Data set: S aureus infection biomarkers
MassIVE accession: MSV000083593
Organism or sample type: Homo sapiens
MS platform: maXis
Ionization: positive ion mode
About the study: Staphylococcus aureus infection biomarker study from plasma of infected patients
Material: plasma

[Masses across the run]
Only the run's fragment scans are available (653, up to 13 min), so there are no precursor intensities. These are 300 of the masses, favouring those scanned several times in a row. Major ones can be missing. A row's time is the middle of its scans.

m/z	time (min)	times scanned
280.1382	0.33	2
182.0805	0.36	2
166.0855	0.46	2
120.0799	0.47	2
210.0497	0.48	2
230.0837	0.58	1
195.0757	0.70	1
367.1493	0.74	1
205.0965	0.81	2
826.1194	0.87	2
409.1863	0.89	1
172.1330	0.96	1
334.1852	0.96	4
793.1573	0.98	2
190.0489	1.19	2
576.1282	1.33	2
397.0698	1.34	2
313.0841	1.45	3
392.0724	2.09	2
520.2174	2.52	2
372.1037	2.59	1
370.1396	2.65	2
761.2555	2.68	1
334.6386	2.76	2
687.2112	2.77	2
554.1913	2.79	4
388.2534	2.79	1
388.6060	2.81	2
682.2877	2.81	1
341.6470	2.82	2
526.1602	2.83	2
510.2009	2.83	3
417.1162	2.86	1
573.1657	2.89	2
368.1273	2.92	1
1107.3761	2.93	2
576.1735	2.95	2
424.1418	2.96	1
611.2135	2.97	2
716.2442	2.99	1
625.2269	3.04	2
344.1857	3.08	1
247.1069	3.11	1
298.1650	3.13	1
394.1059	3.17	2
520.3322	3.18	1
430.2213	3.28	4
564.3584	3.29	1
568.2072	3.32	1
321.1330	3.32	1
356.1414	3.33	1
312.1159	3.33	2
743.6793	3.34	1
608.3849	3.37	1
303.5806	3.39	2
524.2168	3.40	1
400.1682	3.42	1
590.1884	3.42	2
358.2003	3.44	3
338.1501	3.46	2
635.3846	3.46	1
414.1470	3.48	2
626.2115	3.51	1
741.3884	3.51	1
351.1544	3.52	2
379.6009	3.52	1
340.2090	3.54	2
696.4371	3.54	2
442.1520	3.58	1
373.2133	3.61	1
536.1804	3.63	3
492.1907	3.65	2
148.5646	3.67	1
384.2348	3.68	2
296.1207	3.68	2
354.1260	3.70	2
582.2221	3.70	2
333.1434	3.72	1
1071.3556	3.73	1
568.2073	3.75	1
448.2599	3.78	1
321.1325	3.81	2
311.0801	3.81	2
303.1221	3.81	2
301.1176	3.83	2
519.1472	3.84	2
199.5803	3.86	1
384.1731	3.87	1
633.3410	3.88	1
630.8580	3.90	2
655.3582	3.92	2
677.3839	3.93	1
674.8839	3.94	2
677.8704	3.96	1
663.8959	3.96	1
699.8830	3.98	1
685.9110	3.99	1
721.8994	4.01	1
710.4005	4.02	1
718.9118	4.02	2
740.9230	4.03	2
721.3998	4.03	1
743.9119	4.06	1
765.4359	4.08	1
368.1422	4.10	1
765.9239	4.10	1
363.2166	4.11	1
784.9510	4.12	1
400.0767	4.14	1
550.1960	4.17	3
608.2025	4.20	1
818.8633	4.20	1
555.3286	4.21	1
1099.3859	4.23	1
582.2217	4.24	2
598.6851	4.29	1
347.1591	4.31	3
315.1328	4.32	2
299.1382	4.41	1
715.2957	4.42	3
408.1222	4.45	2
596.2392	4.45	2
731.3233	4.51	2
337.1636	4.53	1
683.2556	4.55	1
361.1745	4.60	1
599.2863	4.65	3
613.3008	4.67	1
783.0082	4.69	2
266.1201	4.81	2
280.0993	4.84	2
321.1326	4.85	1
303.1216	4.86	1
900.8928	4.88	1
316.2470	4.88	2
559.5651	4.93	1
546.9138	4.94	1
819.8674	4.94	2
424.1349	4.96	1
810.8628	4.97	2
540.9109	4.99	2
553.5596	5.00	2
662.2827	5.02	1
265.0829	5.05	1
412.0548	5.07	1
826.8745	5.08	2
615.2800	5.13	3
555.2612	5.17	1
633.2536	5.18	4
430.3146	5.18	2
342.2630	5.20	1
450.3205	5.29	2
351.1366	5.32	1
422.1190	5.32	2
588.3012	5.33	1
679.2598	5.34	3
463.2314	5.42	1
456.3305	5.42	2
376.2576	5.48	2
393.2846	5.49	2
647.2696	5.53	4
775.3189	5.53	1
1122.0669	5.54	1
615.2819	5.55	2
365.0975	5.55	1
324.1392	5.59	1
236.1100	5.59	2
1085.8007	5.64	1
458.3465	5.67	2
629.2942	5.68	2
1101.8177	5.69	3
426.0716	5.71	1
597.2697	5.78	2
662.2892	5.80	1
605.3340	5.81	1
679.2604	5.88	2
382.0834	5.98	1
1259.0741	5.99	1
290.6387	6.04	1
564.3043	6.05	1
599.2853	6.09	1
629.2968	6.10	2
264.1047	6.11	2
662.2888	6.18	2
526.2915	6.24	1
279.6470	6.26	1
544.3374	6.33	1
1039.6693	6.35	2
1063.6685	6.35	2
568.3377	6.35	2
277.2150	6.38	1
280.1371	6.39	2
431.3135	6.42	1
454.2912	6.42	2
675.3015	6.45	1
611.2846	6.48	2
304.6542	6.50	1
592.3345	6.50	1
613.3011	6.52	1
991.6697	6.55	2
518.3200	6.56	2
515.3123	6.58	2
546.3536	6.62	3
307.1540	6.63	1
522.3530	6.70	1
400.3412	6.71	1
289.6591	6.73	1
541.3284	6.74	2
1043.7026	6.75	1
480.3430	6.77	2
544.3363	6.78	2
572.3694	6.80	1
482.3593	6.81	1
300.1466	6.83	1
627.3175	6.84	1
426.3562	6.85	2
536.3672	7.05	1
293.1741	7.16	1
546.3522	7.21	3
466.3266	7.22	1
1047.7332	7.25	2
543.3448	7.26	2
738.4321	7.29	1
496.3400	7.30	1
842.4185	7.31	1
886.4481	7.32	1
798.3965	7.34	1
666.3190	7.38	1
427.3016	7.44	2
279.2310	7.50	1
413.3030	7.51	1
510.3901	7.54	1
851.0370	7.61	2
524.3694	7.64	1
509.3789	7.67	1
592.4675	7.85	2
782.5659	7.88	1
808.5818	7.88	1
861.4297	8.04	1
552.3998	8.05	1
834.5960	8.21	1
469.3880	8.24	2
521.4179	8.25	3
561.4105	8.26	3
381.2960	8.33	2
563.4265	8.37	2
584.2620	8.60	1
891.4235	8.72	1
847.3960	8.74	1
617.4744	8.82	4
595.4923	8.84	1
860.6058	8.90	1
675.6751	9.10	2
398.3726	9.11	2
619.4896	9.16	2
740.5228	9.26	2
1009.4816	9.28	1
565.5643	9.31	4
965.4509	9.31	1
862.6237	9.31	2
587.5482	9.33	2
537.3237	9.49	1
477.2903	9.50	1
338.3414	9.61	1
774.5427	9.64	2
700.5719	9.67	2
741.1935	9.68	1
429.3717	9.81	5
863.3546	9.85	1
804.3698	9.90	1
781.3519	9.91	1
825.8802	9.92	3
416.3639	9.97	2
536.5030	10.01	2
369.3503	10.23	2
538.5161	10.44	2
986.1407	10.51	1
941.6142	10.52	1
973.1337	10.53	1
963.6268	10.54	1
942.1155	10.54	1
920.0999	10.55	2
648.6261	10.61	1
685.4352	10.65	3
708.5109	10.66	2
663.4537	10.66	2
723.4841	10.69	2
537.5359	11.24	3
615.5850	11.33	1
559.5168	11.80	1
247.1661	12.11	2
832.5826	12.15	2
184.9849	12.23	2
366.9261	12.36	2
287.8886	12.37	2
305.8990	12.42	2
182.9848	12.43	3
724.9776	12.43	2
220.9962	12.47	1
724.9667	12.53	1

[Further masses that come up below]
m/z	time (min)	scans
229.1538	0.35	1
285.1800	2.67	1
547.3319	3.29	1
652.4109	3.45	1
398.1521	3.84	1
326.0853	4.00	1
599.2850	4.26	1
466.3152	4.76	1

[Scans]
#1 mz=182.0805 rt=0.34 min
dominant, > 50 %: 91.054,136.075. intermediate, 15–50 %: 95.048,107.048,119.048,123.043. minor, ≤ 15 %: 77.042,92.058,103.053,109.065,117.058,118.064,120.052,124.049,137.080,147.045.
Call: Tyrosine, C9H11NO3, [M+H]+, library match (level 2). SMILES O=C(O)C(N)Cc1ccc(O)cc1. (Carboxylic acids and derivatives).
Annotated peaks: 91.054 = C7H7+ benzyl/tropylium; 95.048 = C6H7O+ (piece *c1ccc(O)cc1); 107.048 = C7H7O+ hydroxybenzyl; 109.065 = C7H9O+ (piece *Cc1ccc(O)cc1); 119.048 = C8H7O+ loss of CH5NO2; 123.043 = C7H7O2+ loss of C2H5NO; 136.075 = C8H10NO+ tyrosine immonium

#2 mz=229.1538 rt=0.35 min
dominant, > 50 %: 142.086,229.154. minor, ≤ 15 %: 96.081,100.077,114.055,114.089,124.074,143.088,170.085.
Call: Tentatively Tmap, CC(C(=O)N1CCCC1C(=O)[O-])[N+](C)(C)C (C11H21N2O3, [M]+). Confidence 0.69.
Annotated peaks: 96.081 = C6H10N+; 114.055 = C5H8NO2+; 142.086 = C7H12NO2+ loss of C4H9NO; 229.154 = C11H21N2O3+ precursor
Ranked candidates: Tmap, CC(C(=O)N1CCCC1C(=O)[O-])[N+](C)(C)C as [M]+ 0.69; C[N+](C)(C)CCC(=O)N1CCCC1C(=O)O as [M]+ (in silico) 0.03; not listed 0.28

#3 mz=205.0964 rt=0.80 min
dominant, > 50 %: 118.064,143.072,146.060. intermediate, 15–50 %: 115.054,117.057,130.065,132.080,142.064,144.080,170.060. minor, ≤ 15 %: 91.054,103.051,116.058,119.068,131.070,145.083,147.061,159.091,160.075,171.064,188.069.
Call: [M+H]+, C11H12N2O2, NC(Cc1c[nH]c2ccccc12)C(=O)O, Tryptophan [level 2]. (Organoheterocyclic compounds > Indoles and derivatives).
Annotated peaks: 91.054 = C7H7+; 115.054 = C9H7+ loss of C2H6N2O2; 117.057 = C8H7N+•; 118.064 = C8H8N+ (piece *c1c[nH]c2ccccc12); 130.065 = C9H8N+ indolylmethyl (quinolinium); 132.080 = C9H10N+ (piece *Cc1c[nH]c2ccccc12); 142.064 = C10H8N+ loss of CH5NO2; 143.072 = C10H9N+•; 144.080 = C10H10N+ loss of CH3NO2; 146.060 = C9H8NO+ loss of C2H5NO; 159.091 = C10H11N2+ tryptophan immonium; 170.060 = C11H8NO+ loss of H2O + NH3; 188.069 = C11H10NO2+ loss of NH3

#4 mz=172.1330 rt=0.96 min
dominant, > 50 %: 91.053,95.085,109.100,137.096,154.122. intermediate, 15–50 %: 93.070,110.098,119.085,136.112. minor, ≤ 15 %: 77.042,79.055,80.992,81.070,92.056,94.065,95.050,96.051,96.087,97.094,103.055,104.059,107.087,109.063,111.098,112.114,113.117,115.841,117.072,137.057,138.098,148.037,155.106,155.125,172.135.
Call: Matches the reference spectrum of gabapentin. Formula C9H17NO2, ion [M+H]+, structure NCC1(CC(=O)O)CCCCC1. (Organic acids and derivatives > Carboxylic acids and derivatives).
Annotated peaks: 81.070 = C6H9+ loss of C3H9NO2; 91.053 = C7H7+; 93.070 = C7H9+; 95.085 = C7H11+ loss of C2H7NO2; 109.100 = C8H13+ loss of CH5NO2; 119.085 = C9H11+ loss of 2 H2O + NH3; 136.112 = C9H14N+ loss of 2 H2O; 137.096 = C9H13O+ loss of H2O + NH3; 154.122 = C9H16NO+ loss of H2O

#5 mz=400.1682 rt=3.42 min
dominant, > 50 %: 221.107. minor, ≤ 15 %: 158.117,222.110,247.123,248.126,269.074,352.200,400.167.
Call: Neutral formula C21H25N3O3S ([M+H]+); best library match Quetiapine Sulfoxide, SMILES [O-][S+]1c2ccccc2N=C(N2CCN(CCOCCO)CC2)c2ccccc21. (Organoheterocyclic compounds / Benzothiazepines).
Annotated peaks: 158.117 = C8H16NO2+; 221.107 = C15H13N2+; 247.123 = C17H15N2+; 269.074 = C15H13N2OS+; 352.200 = C21H26N3O2+ loss of OS; 400.167 = C21H26N3O3S+ precursor

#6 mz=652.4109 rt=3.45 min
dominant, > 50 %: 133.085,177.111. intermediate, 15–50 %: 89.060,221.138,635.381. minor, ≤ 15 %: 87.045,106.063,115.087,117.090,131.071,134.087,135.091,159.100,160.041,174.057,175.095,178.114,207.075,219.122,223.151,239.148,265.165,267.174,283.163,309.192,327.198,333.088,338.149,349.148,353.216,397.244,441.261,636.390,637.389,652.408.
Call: [M+NH4]+ of C28H58O15, probably HO-PEG14-OH, OCCOCCOCCOCCOCCOCCOCCOCCOCCOCCOCCOCCOCCOCCO. Confidence 0.84. Class: Organooxygen compounds.
Annotated peaks: 89.060 = C4H9O2+ (piece *CCOCCO); 117.090 = C6H13O2+; 133.085 = C6H13O3+ (piece *CCOCCOCCO); 175.095 = C8H15O4+; 177.111 = C8H17O4+ (piece *CCOCCOCCOCCO); 219.122 = C10H19O5+; 221.138 = C10H21O5+ (piece *CCOCCOCCOCCOCCO); 349.148 = C15H25O9+; 635.381 = C28H59O15+ loss of NH3; 652.408 = C28H62NO15+ precursor
Ranked candidates for C28H58O15 [M+NH4]+: HO-PEG14-OH, OCCOCCOCCOCCOCCOCCOCCOCCOCCOCCOCCOCCOCCOCCO 0.84; not listed 0.16

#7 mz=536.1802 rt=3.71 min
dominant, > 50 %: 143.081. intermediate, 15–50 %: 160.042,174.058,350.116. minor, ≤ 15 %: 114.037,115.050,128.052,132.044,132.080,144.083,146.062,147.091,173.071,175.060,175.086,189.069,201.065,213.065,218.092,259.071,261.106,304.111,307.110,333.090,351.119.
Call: Tentatively CCN1CCN(C(=O)NC(C(=O)NC(C(=O)O)C2NC(C(=O)O)C(C)(C)S2)c2ccccc2)C(=O)C1=O or a related isomer (C23H29N5O8S, [M+H]+). Confidence 0.69. Class: Carboxylic acids and derivatives.
Annotated peaks: 128.052 = C6H10NS+; 132.044 = C8H6NO+; 132.080 = C9H10N+; 143.081 = C6H11N2O2+; 147.091 = C9H11N2+; 160.042 = C6H10NO2S+; 174.058 = C7H12NO2S+; 218.092 = C11H12N3O2+; 333.090 = C16H17N2O4S+; 350.116 = C16H20N3O4S+

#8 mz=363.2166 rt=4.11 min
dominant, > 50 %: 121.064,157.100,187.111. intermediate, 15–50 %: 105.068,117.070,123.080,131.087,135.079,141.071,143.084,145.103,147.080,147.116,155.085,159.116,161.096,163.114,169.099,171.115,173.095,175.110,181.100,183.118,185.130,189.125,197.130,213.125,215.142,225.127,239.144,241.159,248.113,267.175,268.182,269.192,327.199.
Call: [M+H]+ of C21H30O5. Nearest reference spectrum Hydrocortisone, CC12CCC(=O)C=C1CCC1C2C(O)CC2(C)C1CCC2(O)C(=O)CO; the fit is partial, so an isomer is as likely. Class: Steroids and steroid derivatives.
Annotated peaks: 117.070 = C9H9+; 121.064 = C8H9O+; 123.080 = C8H11O+; 135.079 = C9H11O+; 143.084 = C11H11+; 147.116 = C11H15+; 155.085 = C12H11+; 157.100 = C12H13+; 159.116 = C12H15+; 161.096 = C11H13O+; 173.095 = C12H13O+; 175.110 = C12H15O+; 181.100 = C14H13+; 187.111 = C13H15O+; 197.130 = C15H17+; 241.159 = C17H21O+; 268.182 = C19H24O+•

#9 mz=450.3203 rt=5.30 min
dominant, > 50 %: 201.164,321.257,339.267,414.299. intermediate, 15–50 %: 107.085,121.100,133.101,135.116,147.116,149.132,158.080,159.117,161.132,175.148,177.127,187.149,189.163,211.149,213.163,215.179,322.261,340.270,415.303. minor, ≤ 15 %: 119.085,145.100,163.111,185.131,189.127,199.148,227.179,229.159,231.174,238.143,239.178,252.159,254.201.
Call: [M+H]+ of C26H43NO5, probably Glycoursodeoxycholic acid, CC(CCC(=O)NCC(=O)O)C1CCC2C3C(O)CC4CC(O)CCC4(C)C3CCC12C. Confidence 0.84. Class: Steroids and steroid derivatives.
Annotated peaks: 107.085 = C8H11+; 119.085 = C9H11+; 121.100 = C9H13+; 133.101 = C10H13+; 135.116 = C10H15+; 145.100 = C11H13+; 147.116 = C11H15+; 149.132 = C11H17+; 158.080 = C7H12NO3+ (piece *C(C)CCC(=O)NCC(=O)O); 159.117 = C12H15+; 161.132 = C12H17+; 163.111 = C11H15O+; 175.148 = C13H19+; 177.127 = C12H17O+; 185.131 = C14H17+; 189.127 = C13H17O+; 189.163 = C14H21+; 199.148 = C15H19+; 201.164 = C15H21+; 213.163 = C16H21+; 215.179 = C16H23+; 227.179 = C17H23+; 231.174 = C16H23O+; 238.143 = C13H20NO3+; 239.178 = C18H23+; 252.159 = C14H22NO3+; 254.201 = C19H26+•; 321.257 = C24H33+; 339.267 = C24H35O+; 414.299 = C26H40NO3+ loss of 2 H2O
Ranked candidates for C26H43NO5 [M+H]+: Glycoursodeoxycholic acid, CC(CCC(=O)NCC(=O)O)C1CCC2C3C(O)CC4CC(O)CCC4(C)C3CCC12C 0.84; glycodeoxycholic acid, CC(CCC(=O)NCC(=O)O)C1CCC2C3CCC4CC(O)CCC4(C)C3CC(O)C12C 0.03; not listed 0.13

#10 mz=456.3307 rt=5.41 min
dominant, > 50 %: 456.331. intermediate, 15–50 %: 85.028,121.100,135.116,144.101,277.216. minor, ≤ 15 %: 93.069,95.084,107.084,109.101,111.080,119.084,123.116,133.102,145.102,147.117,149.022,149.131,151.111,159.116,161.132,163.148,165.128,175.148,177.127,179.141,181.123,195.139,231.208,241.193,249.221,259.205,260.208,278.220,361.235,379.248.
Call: acylcarnitine; CAR 18:2;O2; C25H45NO6; [M+H]+. Only the carbons, unsaturation and extra oxygens of the chain are known.
Annotated peaks: 85.028 = C4H5O2+; 93.069 = C7H9+; 107.084 = C8H11+; 109.101 = C8H13+; 111.080 = C7H11O+; 121.100 = C9H13+; 123.116 = C9H15+; 133.102 = C10H13+; 135.116 = C10H15+; 144.101 = C7H14NO2+; 147.117 = C11H15+; 149.022 = C8H5O3+; 149.131 = C11H17+; 151.111 = C10H15O+; 159.116 = C12H15+; 161.132 = C12H17+; 163.148 = C12H19+; 165.128 = C11H17O+; 175.148 = C13H19+; 177.127 = C12H17O+; 179.141 = C12H19O+; 241.193 = C18H25+; 249.221 = C17H29O+; 277.216 = C18H29O2+; 361.235 = C22H33O4+; 379.248 = C22H35O5+; 456.331 = C25H46NO6+ precursor

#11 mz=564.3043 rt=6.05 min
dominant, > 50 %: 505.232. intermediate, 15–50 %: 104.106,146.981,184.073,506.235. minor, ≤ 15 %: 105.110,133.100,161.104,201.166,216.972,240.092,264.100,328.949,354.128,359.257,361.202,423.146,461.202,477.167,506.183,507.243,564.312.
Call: Likely the lipid LPC 20:5 (C28H48NO7P, [M+Na]+). Confidence 0.71.
Annotated peaks: 104.106 = C5H14NO+; 133.100 = C10H13+; 146.981 = C2H5NaO4P+; 264.100 = C17H14NO2+; 359.257 = C23H35O3+; 461.202 = C23H35NaO6P+; 505.232 = C25H39NaO7P+ loss of C3H9N; 507.243 = C25H41NaO7P+ loss of C3H7N

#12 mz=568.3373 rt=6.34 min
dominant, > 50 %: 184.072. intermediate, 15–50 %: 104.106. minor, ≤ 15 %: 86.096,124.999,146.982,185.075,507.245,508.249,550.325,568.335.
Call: Likely the lipid LPC 22:6 (C30H50NO7P, [M+H]+). Confidence 0.83.
Annotated peaks: 104.106 = C5H14NO+; 124.999 = C2H6O4P+; 184.072 = C5H15NO4P+; 568.335 = C30H51NO7P+ precursor

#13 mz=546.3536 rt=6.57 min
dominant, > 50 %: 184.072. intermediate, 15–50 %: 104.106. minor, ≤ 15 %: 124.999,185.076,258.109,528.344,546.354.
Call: [M+H]+ of LPC 20:3, C28H52NO7P (rule-based lipid annotation).
Annotated peaks: 104.106 = C5H14NO+; 124.999 = C2H6O4P+; 184.072 = C5H15NO4P+; 546.354 = C28H53NO7P+ precursor

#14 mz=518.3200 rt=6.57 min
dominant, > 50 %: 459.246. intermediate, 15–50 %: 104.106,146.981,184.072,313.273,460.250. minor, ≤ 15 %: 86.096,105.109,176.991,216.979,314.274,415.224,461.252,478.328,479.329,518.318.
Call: C24H50NO7P, [M+Na]+: LPC 16:0 or an isomer (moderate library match). Belongs to lysophosphatidylcholine.
Annotated peaks: 86.096 = C5H12N+; 104.106 = C5H14NO+; 146.981 = C2H5NaO4P+; 176.991 = C3H7NaO5P+; 313.273 = C19H37O3+; 459.246 = C21H41NaO7P+ loss of C3H9N; 518.318 = C24H50NNaO7P+ precursor

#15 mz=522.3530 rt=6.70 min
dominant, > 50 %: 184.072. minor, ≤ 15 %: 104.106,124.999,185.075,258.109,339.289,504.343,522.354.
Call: Fragments are those of a lysophosphatidylcholine. Mass fits LPC 18:1, C26H52NO7P, as [M+H]+.
Annotated peaks: 104.106 = C5H14NO+; 124.999 = C2H6O4P+; 184.072 = C5H15NO4P+; 522.354 = C26H53NO7P+ precursor

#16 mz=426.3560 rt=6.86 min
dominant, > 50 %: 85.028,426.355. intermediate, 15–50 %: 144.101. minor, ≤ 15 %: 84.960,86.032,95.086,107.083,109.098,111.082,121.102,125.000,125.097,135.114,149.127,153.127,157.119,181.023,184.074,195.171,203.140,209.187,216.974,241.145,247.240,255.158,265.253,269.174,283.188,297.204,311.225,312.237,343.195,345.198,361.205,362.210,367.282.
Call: CAR 18:1, C25H47NO4, [M+H]+; acylcarnitine by its class-specific fragments. The chain is known only by its carbons and double bonds.
Annotated peaks: 85.028 = C4H5O2+; 121.102 = C9H13+; 144.101 = C7H14NO2+; 153.127 = C10H17O+; 247.240 = C18H31+; 255.158 = C14H23O4+; 265.253 = C18H33O+; 269.174 = C15H25O4+; 283.188 = C16H27O4+; 297.204 = C17H29O4+; 367.282 = C22H39O4+ loss of C3H9N; 426.355 = C25H48NO4+ precursor

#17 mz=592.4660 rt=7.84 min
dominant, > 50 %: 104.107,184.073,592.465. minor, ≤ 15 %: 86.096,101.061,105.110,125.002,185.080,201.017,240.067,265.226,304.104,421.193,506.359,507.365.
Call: Lipid LPC O-24:1 (C32H66NO6P, [M+H]+); chains and positions are not fixed. Confidence 0.92.
Annotated peaks: 86.096 = C5H12N+; 104.107 = C5H14NO+; 184.073 = C5H15NO4P+; 506.359 = C26H53NO6P+ loss of C6H14; 592.465 = C32H67NO6P+ precursor

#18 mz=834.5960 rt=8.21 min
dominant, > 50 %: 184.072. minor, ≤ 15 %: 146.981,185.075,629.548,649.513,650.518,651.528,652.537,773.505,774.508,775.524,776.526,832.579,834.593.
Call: Lipid PC 40:6 (C48H84NO8P, [M+H]+); chains and positions are not fixed. Confidence 0.93.
Annotated peaks: 184.072 = C5H15NO4P+; 775.524 = C45H76O8P+ loss of C3H9N; 834.593 = C48H85NO8P+ precursor

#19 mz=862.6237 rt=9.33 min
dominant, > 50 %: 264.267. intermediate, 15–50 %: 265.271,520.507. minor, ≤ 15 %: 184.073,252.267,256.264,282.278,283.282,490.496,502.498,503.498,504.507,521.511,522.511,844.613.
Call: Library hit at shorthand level: Hex2Cer 18:1;O2/16:0 | C46H87NO13 | [M+H]+. Compound class: dihexosylceramide.
Annotated peaks: 252.267 = C17H34N+; 264.267 = C18H34N+; 282.278 = C18H36NO+; 490.496 = C33H64NO+; 502.498 = C34H64NO+; 520.507 = C34H66NO2+; 844.613 = C46H86NO12+ loss of H2O

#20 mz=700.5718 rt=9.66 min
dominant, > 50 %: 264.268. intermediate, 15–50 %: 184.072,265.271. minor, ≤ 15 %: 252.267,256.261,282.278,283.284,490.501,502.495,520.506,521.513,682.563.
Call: Level 3: HexCer 18:1;O2/16:0 | C40H77NO8 | [M+H]+.
Annotated peaks: 252.267 = C17H34N+; 264.268 = C18H34N+; 282.278 = C18H36NO+; 520.506 = C34H66NO2+

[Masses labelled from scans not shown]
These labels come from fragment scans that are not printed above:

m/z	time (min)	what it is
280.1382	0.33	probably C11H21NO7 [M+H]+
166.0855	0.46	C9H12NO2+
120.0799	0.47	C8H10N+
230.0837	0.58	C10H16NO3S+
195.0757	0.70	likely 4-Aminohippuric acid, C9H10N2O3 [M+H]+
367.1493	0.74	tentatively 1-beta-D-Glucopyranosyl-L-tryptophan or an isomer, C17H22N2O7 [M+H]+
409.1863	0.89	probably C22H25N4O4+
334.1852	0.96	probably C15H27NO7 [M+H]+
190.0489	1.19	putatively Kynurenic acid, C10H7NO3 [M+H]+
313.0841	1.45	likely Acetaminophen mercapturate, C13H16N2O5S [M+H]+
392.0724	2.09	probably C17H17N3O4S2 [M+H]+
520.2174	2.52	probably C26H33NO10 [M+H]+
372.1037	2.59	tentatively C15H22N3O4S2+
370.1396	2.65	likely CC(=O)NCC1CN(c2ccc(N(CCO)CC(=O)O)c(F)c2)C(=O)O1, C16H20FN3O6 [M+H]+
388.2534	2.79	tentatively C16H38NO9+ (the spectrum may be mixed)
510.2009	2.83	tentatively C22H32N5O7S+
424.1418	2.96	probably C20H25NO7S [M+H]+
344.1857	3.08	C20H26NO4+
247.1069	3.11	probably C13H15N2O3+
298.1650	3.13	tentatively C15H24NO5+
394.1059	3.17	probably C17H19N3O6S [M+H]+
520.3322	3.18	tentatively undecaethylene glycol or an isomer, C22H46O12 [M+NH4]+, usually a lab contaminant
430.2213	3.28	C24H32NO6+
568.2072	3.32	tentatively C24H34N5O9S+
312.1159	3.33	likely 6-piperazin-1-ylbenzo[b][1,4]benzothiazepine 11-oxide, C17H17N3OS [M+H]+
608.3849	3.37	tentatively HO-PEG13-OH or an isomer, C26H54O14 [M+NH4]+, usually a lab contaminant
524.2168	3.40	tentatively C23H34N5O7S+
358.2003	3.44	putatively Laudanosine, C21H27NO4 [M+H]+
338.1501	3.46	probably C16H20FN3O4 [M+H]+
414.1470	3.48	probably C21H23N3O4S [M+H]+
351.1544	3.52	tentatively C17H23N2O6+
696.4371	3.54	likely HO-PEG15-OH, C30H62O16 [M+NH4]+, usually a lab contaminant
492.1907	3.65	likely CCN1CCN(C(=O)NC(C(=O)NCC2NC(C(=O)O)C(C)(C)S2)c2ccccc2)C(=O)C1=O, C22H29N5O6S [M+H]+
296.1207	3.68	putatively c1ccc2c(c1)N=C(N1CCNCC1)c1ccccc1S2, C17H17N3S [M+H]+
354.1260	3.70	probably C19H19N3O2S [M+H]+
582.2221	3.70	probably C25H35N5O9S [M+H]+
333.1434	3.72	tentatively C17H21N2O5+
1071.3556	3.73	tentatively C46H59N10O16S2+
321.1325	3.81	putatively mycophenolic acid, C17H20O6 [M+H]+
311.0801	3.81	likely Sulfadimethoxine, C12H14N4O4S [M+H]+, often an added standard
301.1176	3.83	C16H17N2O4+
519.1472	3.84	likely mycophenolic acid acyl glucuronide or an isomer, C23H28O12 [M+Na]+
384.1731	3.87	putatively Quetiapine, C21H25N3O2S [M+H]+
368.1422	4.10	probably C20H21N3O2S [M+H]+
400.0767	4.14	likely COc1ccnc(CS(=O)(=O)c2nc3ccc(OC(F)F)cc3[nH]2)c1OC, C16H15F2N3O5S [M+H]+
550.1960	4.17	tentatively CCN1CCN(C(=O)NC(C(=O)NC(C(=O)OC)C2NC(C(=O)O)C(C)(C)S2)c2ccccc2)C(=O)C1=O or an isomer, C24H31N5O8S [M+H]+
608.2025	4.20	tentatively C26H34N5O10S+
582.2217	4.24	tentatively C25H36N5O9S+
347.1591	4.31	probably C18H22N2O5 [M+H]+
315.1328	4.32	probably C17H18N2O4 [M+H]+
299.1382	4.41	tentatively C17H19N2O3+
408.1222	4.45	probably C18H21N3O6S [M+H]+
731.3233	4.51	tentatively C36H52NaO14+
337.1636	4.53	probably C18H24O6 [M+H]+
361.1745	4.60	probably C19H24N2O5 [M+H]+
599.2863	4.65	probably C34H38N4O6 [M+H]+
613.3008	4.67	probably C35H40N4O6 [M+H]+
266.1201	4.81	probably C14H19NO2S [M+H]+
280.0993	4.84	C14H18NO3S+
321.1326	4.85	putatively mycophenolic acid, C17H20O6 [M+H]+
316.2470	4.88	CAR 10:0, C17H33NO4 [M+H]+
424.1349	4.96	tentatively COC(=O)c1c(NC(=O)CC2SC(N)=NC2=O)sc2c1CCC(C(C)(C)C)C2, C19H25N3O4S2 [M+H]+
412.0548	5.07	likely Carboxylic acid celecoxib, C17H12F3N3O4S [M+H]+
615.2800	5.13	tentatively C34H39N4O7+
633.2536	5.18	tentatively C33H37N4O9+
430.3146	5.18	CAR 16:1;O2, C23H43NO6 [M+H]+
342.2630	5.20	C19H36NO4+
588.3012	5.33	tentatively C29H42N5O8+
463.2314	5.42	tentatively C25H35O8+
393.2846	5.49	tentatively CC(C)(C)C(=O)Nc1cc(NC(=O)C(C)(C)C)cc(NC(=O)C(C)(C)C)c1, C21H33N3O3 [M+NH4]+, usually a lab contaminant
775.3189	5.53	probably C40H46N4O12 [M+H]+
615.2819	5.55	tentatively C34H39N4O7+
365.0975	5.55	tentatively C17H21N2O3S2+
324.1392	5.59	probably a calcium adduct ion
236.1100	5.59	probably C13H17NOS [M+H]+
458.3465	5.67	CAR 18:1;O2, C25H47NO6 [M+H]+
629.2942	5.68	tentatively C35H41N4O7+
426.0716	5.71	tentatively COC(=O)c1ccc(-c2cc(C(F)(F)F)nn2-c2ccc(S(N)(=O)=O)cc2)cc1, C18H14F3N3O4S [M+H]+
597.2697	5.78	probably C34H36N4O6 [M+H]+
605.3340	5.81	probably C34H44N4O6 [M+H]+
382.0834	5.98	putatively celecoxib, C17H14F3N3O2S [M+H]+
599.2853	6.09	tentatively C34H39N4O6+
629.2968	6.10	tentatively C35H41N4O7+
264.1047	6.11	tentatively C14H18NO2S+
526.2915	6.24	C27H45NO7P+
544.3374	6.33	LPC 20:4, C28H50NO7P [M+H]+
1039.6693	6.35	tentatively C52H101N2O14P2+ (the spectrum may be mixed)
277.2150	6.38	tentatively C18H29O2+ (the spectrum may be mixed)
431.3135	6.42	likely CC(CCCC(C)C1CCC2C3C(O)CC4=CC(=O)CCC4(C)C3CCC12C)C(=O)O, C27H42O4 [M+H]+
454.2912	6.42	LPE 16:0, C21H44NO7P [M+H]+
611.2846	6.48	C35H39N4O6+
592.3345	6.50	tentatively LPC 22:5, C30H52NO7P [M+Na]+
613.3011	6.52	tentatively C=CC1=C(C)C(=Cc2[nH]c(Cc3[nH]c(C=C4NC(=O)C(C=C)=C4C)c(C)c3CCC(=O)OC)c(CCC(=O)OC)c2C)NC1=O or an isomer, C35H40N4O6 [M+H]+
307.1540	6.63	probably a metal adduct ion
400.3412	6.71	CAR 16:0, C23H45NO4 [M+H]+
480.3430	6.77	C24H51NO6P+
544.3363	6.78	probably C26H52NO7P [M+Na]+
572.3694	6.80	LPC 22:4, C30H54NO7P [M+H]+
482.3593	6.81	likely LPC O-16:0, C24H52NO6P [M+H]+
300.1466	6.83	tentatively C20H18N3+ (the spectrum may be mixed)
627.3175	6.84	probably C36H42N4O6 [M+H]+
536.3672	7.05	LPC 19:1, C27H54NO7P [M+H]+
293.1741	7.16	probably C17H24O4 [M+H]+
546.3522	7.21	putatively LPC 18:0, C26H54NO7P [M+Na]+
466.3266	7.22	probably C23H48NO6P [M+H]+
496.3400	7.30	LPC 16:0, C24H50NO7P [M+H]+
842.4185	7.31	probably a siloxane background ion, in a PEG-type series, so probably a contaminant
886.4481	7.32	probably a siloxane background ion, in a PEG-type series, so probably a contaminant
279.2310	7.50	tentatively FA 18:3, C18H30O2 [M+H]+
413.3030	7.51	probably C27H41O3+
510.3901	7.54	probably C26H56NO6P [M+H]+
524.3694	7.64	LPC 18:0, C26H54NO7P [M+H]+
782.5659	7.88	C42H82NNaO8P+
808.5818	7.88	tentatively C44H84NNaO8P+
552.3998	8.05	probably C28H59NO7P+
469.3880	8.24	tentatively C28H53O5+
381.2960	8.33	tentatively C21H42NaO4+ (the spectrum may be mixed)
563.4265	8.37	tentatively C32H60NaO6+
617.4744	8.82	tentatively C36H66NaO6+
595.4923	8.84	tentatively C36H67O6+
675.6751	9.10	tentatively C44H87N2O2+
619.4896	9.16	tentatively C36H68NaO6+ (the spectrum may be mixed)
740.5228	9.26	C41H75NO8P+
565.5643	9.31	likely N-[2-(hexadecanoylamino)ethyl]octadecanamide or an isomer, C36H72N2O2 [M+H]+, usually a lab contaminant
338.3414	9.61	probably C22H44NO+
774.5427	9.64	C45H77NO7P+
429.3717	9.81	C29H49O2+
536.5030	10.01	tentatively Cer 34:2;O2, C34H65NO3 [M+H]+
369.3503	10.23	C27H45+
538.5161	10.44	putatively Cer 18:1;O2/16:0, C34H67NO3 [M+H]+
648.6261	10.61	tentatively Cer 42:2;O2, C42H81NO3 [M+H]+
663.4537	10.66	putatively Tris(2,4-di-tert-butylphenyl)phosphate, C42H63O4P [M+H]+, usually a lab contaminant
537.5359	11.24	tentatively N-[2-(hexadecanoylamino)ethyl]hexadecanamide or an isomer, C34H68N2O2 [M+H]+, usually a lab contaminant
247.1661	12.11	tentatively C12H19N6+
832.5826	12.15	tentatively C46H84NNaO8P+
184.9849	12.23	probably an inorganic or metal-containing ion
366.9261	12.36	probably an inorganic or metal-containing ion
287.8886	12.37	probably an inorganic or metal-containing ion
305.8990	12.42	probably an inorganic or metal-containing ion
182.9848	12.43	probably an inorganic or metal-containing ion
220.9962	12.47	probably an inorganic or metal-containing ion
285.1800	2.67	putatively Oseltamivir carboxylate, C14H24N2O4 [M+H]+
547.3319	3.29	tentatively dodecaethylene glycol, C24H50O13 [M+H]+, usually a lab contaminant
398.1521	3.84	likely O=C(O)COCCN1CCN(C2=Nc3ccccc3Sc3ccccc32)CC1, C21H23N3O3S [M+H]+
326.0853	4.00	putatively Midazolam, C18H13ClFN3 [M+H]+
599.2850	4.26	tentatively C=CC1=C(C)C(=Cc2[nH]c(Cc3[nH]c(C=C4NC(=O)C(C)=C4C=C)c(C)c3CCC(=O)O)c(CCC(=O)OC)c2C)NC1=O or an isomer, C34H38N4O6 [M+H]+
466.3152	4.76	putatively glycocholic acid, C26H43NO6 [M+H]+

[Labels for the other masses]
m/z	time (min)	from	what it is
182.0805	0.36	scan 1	putatively Tyrosine, C9H11NO3 [M+H]+
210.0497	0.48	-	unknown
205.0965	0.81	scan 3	putatively Tryptophan, C11H12N2O2 [M+H]+
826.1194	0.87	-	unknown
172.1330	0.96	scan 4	putatively gabapentin, C9H17NO2 [M+H]+
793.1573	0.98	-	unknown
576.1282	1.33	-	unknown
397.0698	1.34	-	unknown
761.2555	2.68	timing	probably [2M+Na]+ of the molecule that gives 370.1396 (C16H20FN3O6)
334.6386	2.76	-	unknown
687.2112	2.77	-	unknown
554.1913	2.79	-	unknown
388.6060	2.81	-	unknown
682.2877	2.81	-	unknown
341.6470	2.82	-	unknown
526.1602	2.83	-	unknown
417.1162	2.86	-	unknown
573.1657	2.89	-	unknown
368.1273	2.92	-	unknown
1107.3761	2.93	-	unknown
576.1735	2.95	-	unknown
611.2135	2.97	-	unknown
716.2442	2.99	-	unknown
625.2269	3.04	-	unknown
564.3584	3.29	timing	probably [M+NH4]+ of the molecule that gives 547.3319 (tentatively dodecaethylene glycol), usually a lab contaminant
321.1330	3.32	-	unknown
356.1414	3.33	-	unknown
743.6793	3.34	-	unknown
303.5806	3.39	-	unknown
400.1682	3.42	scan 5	putatively Quetiapine Sulfoxide, C21H25N3O3S [M+H]+
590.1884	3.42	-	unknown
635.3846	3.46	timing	probably [M+H]+ of the molecule that gives 652.4109 (likely HO-PEG14-OH), usually a lab contaminant
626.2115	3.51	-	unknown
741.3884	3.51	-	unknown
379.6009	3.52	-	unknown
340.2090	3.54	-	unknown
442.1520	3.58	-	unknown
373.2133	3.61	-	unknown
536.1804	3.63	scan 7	tentatively CCN1CCN(C(=O)NC(C(=O)NC(C(=O)O)C2NC(C(=O)O)C(C)(C)S2)c2ccccc2)C(=O)C1=O or an isomer, C23H29N5O8S [M+H]+
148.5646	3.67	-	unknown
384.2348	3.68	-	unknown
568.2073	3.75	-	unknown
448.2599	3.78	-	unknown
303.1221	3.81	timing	probably [M+H-H2O]+ of the molecule that gives 321.1325 (putatively mycophenolic acid)
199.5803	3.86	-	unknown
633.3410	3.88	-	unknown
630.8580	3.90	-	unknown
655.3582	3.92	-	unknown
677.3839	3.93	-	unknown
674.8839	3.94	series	probably an ethoxylated polymer, in a series 44.026 Da apart in neutral mass
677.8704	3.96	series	probably an ethoxylated polymer, in a series 44.026 Da apart in neutral mass
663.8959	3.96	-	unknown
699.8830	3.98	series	probably an ethoxylated polymer, in a series 44.026 Da apart in neutral mass
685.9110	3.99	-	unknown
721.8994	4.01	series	probably an ethoxylated polymer, in a series 44.026 Da apart in neutral mass
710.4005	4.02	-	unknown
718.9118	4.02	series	probably an ethoxylated polymer, in a series 44.026 Da apart in neutral mass
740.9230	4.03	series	probably an ethoxylated polymer, in a series 44.026 Da apart in neutral mass
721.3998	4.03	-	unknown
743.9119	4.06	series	probably an ethoxylated polymer, in a series 44.026 Da apart in neutral mass
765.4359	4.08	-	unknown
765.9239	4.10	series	probably an ethoxylated polymer, in a series 44.026 Da apart in neutral mass
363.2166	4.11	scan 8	tentatively Hydrocortisone or an isomer, C21H30O5 [M+H]+
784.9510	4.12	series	probably an ethoxylated polymer, in a series 44.026 Da apart in neutral mass
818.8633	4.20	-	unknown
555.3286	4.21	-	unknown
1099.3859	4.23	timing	probably [2M+H]+ of the molecule that gives 550.1960 (C24H31N5O8S)
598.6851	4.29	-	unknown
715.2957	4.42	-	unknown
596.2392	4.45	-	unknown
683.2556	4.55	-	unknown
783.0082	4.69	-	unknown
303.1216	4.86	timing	probably [M+H-H2O]+ of the molecule that gives 321.1326 (putatively mycophenolic acid)
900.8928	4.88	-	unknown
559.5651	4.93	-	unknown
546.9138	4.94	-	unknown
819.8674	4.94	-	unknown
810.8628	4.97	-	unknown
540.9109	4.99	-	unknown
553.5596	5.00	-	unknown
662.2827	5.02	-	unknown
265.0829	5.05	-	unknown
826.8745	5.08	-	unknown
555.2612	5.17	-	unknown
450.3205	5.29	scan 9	likely Glycoursodeoxycholic acid, C26H43NO5 [M+H]+
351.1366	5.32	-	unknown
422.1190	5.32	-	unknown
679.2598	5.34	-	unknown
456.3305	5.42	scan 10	CAR 18:2;O2, C25H45NO6 [M+H]+
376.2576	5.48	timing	probably [M+H]+ of the molecule that gives 393.2846 (C21H33N3O3), usually a lab contaminant
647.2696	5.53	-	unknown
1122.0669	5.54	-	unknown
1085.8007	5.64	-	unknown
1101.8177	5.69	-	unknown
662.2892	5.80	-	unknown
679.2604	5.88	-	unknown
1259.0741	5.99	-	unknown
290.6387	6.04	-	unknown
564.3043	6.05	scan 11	likely LPC 20:5, C28H48NO7P [M+Na]+
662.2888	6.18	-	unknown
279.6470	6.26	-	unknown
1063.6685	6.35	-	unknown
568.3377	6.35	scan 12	likely LPC 22:6, C30H50NO7P [M+H]+
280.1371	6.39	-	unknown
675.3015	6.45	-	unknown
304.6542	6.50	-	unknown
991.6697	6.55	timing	probably [2M+H]+ of the molecule that gives 518.3200 (tentatively LPC 16:0 or an isomer)
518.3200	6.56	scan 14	tentatively LPC 16:0 or an isomer, C24H50NO7P [M+Na]+
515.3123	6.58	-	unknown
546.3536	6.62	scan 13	LPC 20:3, C28H52NO7P [M+H]+
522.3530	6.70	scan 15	LPC 18:1, C26H52NO7P [M+H]+
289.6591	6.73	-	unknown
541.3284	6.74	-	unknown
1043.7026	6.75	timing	probably [2M+H]+ of the molecule that gives 522.3530 (LPC 18:1)
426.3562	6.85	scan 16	CAR 18:1, C25H47NO4 [M+H]+
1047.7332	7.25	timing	probably [2M+H]+ of the molecule that gives 546.3522 (putatively LPC 18:0)
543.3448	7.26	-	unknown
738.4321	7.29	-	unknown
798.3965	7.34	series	probably an ethoxylated polymer, in a series 44.026 Da apart in neutral mass
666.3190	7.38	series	probably an ethoxylated polymer, in a series 44.026 Da apart in neutral mass
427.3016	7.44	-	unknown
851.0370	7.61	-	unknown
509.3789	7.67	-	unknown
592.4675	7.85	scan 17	LPC O-24:1, C32H66NO6P [M+H]+
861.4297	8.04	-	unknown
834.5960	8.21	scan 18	PC 40:6, C48H84NO8P [M+H]+
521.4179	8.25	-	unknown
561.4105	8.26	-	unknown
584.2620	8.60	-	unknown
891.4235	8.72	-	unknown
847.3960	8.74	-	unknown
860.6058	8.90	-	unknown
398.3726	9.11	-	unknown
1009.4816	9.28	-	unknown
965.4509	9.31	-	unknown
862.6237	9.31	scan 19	putatively Hex2Cer 18:1;O2/16:0, C46H87NO13 [M+H]+
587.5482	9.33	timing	probably [M+Na]+ of the molecule that gives 565.5643 (likely N-[2-(hexadecanoylamino)ethyl]octadecanamide or an isomer), usually a lab contaminant
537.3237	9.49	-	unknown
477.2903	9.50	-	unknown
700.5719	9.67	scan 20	HexCer 18:1;O2/16:0, C40H77NO8 [M+H]+
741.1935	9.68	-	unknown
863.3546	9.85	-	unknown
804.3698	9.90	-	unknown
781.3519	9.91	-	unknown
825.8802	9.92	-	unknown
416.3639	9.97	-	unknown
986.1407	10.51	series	probably an ethoxylated polymer, in a series 44.026 Da apart in neutral mass
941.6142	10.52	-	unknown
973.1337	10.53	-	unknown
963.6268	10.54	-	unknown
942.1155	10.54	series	probably an ethoxylated polymer, in a series 44.026 Da apart in neutral mass
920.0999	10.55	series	probably an ethoxylated polymer, in a series 44.026 Da apart in neutral mass
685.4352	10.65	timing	probably [M+Na]+ of the molecule that gives 663.4537 (putatively Tris(2,4-di-tert-butylphenyl)phosphate), usually a lab contaminant
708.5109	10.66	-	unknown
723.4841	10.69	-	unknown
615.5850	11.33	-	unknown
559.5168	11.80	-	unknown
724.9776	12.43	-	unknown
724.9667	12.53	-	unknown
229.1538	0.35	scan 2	tentatively Tmap, C11H21N2O3 [M]+
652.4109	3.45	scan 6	likely HO-PEG14-OH, C28H58O15 [M+NH4]+, usually a lab contaminant

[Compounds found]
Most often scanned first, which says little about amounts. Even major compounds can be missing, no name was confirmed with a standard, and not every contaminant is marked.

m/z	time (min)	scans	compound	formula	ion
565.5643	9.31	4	likely N-[2-(hexadecanoylamino)ethyl]octadecanamide or an isomer, usually a lab contaminant	C36H72N2O2	[M+H]+
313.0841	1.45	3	likely Acetaminophen mercapturate	C13H16N2O5S	[M+H]+
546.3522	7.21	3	putatively LPC 18:0	C26H54NO7P	[M+Na]+
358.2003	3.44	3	putatively Laudanosine	C21H27NO4	[M+H]+
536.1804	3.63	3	tentatively CCN1CCN(C(=O)NC(C(=O)NC(C(=O)O)C2NC(C(=O)O)C(C)(C)S2)c2ccccc2)C(=O)C1=O or an isomer	C23H29N5O8S	[M+H]+
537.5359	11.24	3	tentatively N-[2-(hexadecanoylamino)ethyl]hexadecanamide or an isomer, usually a lab contaminant	C34H68N2O2	[M+H]+
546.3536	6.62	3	LPC 20:3	C28H52NO7P	[M+H]+
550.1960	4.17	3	tentatively CCN1CCN(C(=O)NC(C(=O)NC(C(=O)OC)C2NC(C(=O)O)C(C)(C)S2)c2ccccc2)C(=O)C1=O or an isomer	C24H31N5O8S	[M+H]+
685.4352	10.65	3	putatively Tris(2,4-di-tert-butylphenyl)phosphate, usually a lab contaminant	C42H63O4P	probably [M+Na]+
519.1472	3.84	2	likely mycophenolic acid acyl glucuronide or an isomer	C23H28O12	[M+Na]+
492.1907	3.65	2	likely CCN1CCN(C(=O)NC(C(=O)NCC2NC(C(=O)O)C(C)(C)S2)c2ccccc2)C(=O)C1=O	C22H29N5O6S	[M+H]+
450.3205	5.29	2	likely Glycoursodeoxycholic acid	C26H43NO5	[M+H]+
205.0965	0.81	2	putatively Tryptophan	C11H12N2O2	[M+H]+
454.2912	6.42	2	LPE 16:0	C21H44NO7P	[M+H]+
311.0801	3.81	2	likely Sulfadimethoxine, often an added standard	C12H14N4O4S	[M+H]+
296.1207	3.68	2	putatively c1ccc2c(c1)N=C(N1CCNCC1)c1ccccc1S2	C17H17N3S	[M+H]+
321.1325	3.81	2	putatively mycophenolic acid	C17H20O6	[M+H]+
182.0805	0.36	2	putatively Tyrosine	C9H11NO3	[M+H]+
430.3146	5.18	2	CAR 16:1;O2	C23H43NO6	[M+H]+
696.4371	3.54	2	likely HO-PEG15-OH, usually a lab contaminant	C30H62O16	[M+NH4]+
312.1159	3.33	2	likely 6-piperazin-1-ylbenzo[b][1,4]benzothiazepine 11-oxide	C17H17N3OS	[M+H]+
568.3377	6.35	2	likely LPC 22:6	C30H50NO7P	[M+H]+
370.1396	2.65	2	likely CC(=O)NCC1CN(c2ccc(N(CCO)CC(=O)O)c(F)c2)C(=O)O1	C16H20FN3O6	[M+H]+
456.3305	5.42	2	CAR 18:2;O2	C25H45NO6	[M+H]+
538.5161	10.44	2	putatively Cer 18:1;O2/16:0	C34H67NO3	[M+H]+
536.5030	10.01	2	tentatively Cer 34:2;O2	C34H65NO3	[M+H]+
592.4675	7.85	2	LPC O-24:1	C32H66NO6P	[M+H]+
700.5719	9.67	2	HexCer 18:1;O2/16:0	C40H77NO8	[M+H]+
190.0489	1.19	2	putatively Kynurenic acid	C10H7NO3	[M+H]+
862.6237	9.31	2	putatively Hex2Cer 18:1;O2/16:0	C46H87NO13	[M+H]+
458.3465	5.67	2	CAR 18:1;O2	C25H47NO6	[M+H]+
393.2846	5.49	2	tentatively CC(C)(C)C(=O)Nc1cc(NC(=O)C(C)(C)C)cc(NC(=O)C(C)(C)C)c1, usually a lab contaminant	C21H33N3O3	[M+NH4]+
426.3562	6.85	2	CAR 18:1	C25H47NO4	[M+H]+
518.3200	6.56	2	tentatively LPC 16:0 or an isomer	C24H50NO7P	[M+Na]+
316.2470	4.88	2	CAR 10:0	C17H33NO4	[M+H]+
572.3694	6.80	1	LPC 22:4	C30H54NO7P	[M+H]+
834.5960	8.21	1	PC 40:6	C48H84NO8P	[M+H]+
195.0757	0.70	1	likely 4-Aminohippuric acid	C9H10N2O3	[M+H]+
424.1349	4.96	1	tentatively COC(=O)c1c(NC(=O)CC2SC(N)=NC2=O)sc2c1CCC(C(C)(C)C)C2	C19H25N3O4S2	[M+H]+
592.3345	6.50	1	tentatively LPC 22:5	C30H52NO7P	[M+Na]+
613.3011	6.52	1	tentatively C=CC1=C(C)C(=Cc2[nH]c(Cc3[nH]c(C=C4NC(=O)C(C=C)=C4C)c(C)c3CCC(=O)OC)c(CCC(=O)OC)c2C)NC1=O or an isomer	C35H40N4O6	[M+H]+
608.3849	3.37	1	tentatively HO-PEG13-OH or an isomer, usually a lab contaminant	C26H54O14	[M+NH4]+
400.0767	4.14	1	likely COc1ccnc(CS(=O)(=O)c2nc3ccc(OC(F)F)cc3[nH]2)c1OC	C16H15F2N3O5S	[M+H]+
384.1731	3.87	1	putatively Quetiapine	C21H25N3O2S	[M+H]+
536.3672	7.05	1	LPC 19:1	C27H54NO7P	[M+H]+
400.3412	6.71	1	CAR 16:0	C23H45NO4	[M+H]+
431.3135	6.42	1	likely CC(CCCC(C)C1CCC2C3C(O)CC4=CC(=O)CCC4(C)C3CCC12C)C(=O)O	C27H42O4	[M+H]+
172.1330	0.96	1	putatively gabapentin	C9H17NO2	[M+H]+
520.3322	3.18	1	tentatively undecaethylene glycol or an isomer, usually a lab contaminant	C22H46O12	[M+NH4]+
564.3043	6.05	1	likely LPC 20:5	C28H48NO7P	[M+Na]+
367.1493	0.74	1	tentatively 1-beta-D-Glucopyranosyl-L-tryptophan or an isomer	C17H22N2O7	[M+H]+
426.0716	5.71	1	tentatively COC(=O)c1ccc(-c2cc(C(F)(F)F)nn2-c2ccc(S(N)(=O)=O)cc2)cc1	C18H14F3N3O4S	[M+H]+
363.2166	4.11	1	tentatively Hydrocortisone or an isomer	C21H30O5	[M+H]+
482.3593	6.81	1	likely LPC O-16:0	C24H52NO6P	[M+H]+
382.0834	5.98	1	putatively celecoxib	C17H14F3N3O2S	[M+H]+
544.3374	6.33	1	LPC 20:4	C28H50NO7P	[M+H]+
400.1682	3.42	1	putatively Quetiapine Sulfoxide	C21H25N3O3S	[M+H]+
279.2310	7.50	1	tentatively FA 18:3	C18H30O2	[M+H]+
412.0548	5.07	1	likely Carboxylic acid celecoxib	C17H12F3N3O4S	[M+H]+
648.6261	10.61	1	tentatively Cer 42:2;O2	C42H81NO3	[M+H]+
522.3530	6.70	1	LPC 18:1	C26H52NO7P	[M+H]+
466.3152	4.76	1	putatively glycocholic acid	C26H43NO6	[M+H]+
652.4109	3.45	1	likely HO-PEG14-OH, usually a lab contaminant	C28H58O15	[M+NH4]+
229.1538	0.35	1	tentatively Tmap	C11H21N2O3	[M]+
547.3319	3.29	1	tentatively dodecaethylene glycol, usually a lab contaminant	C24H50O13	[M+H]+
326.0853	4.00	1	putatively Midazolam	C18H13ClFN3	[M+H]+
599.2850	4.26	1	tentatively C=CC1=C(C)C(=Cc2[nH]c(Cc3[nH]c(C=C4NC(=O)C(C)=C4C=C)c(C)c3CCC(=O)O)c(CCC(=O)OC)c2C)NC1=O or an isomer	C34H38N4O6	[M+H]+
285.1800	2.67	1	putatively Oseltamivir carboxylate	C14H24N2O4	[M+H]+
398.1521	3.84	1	likely O=C(O)COCCN1CCN(C2=Nc3ccccc3Sc3ccccc32)CC1	C21H23N3O3S	[M+H]+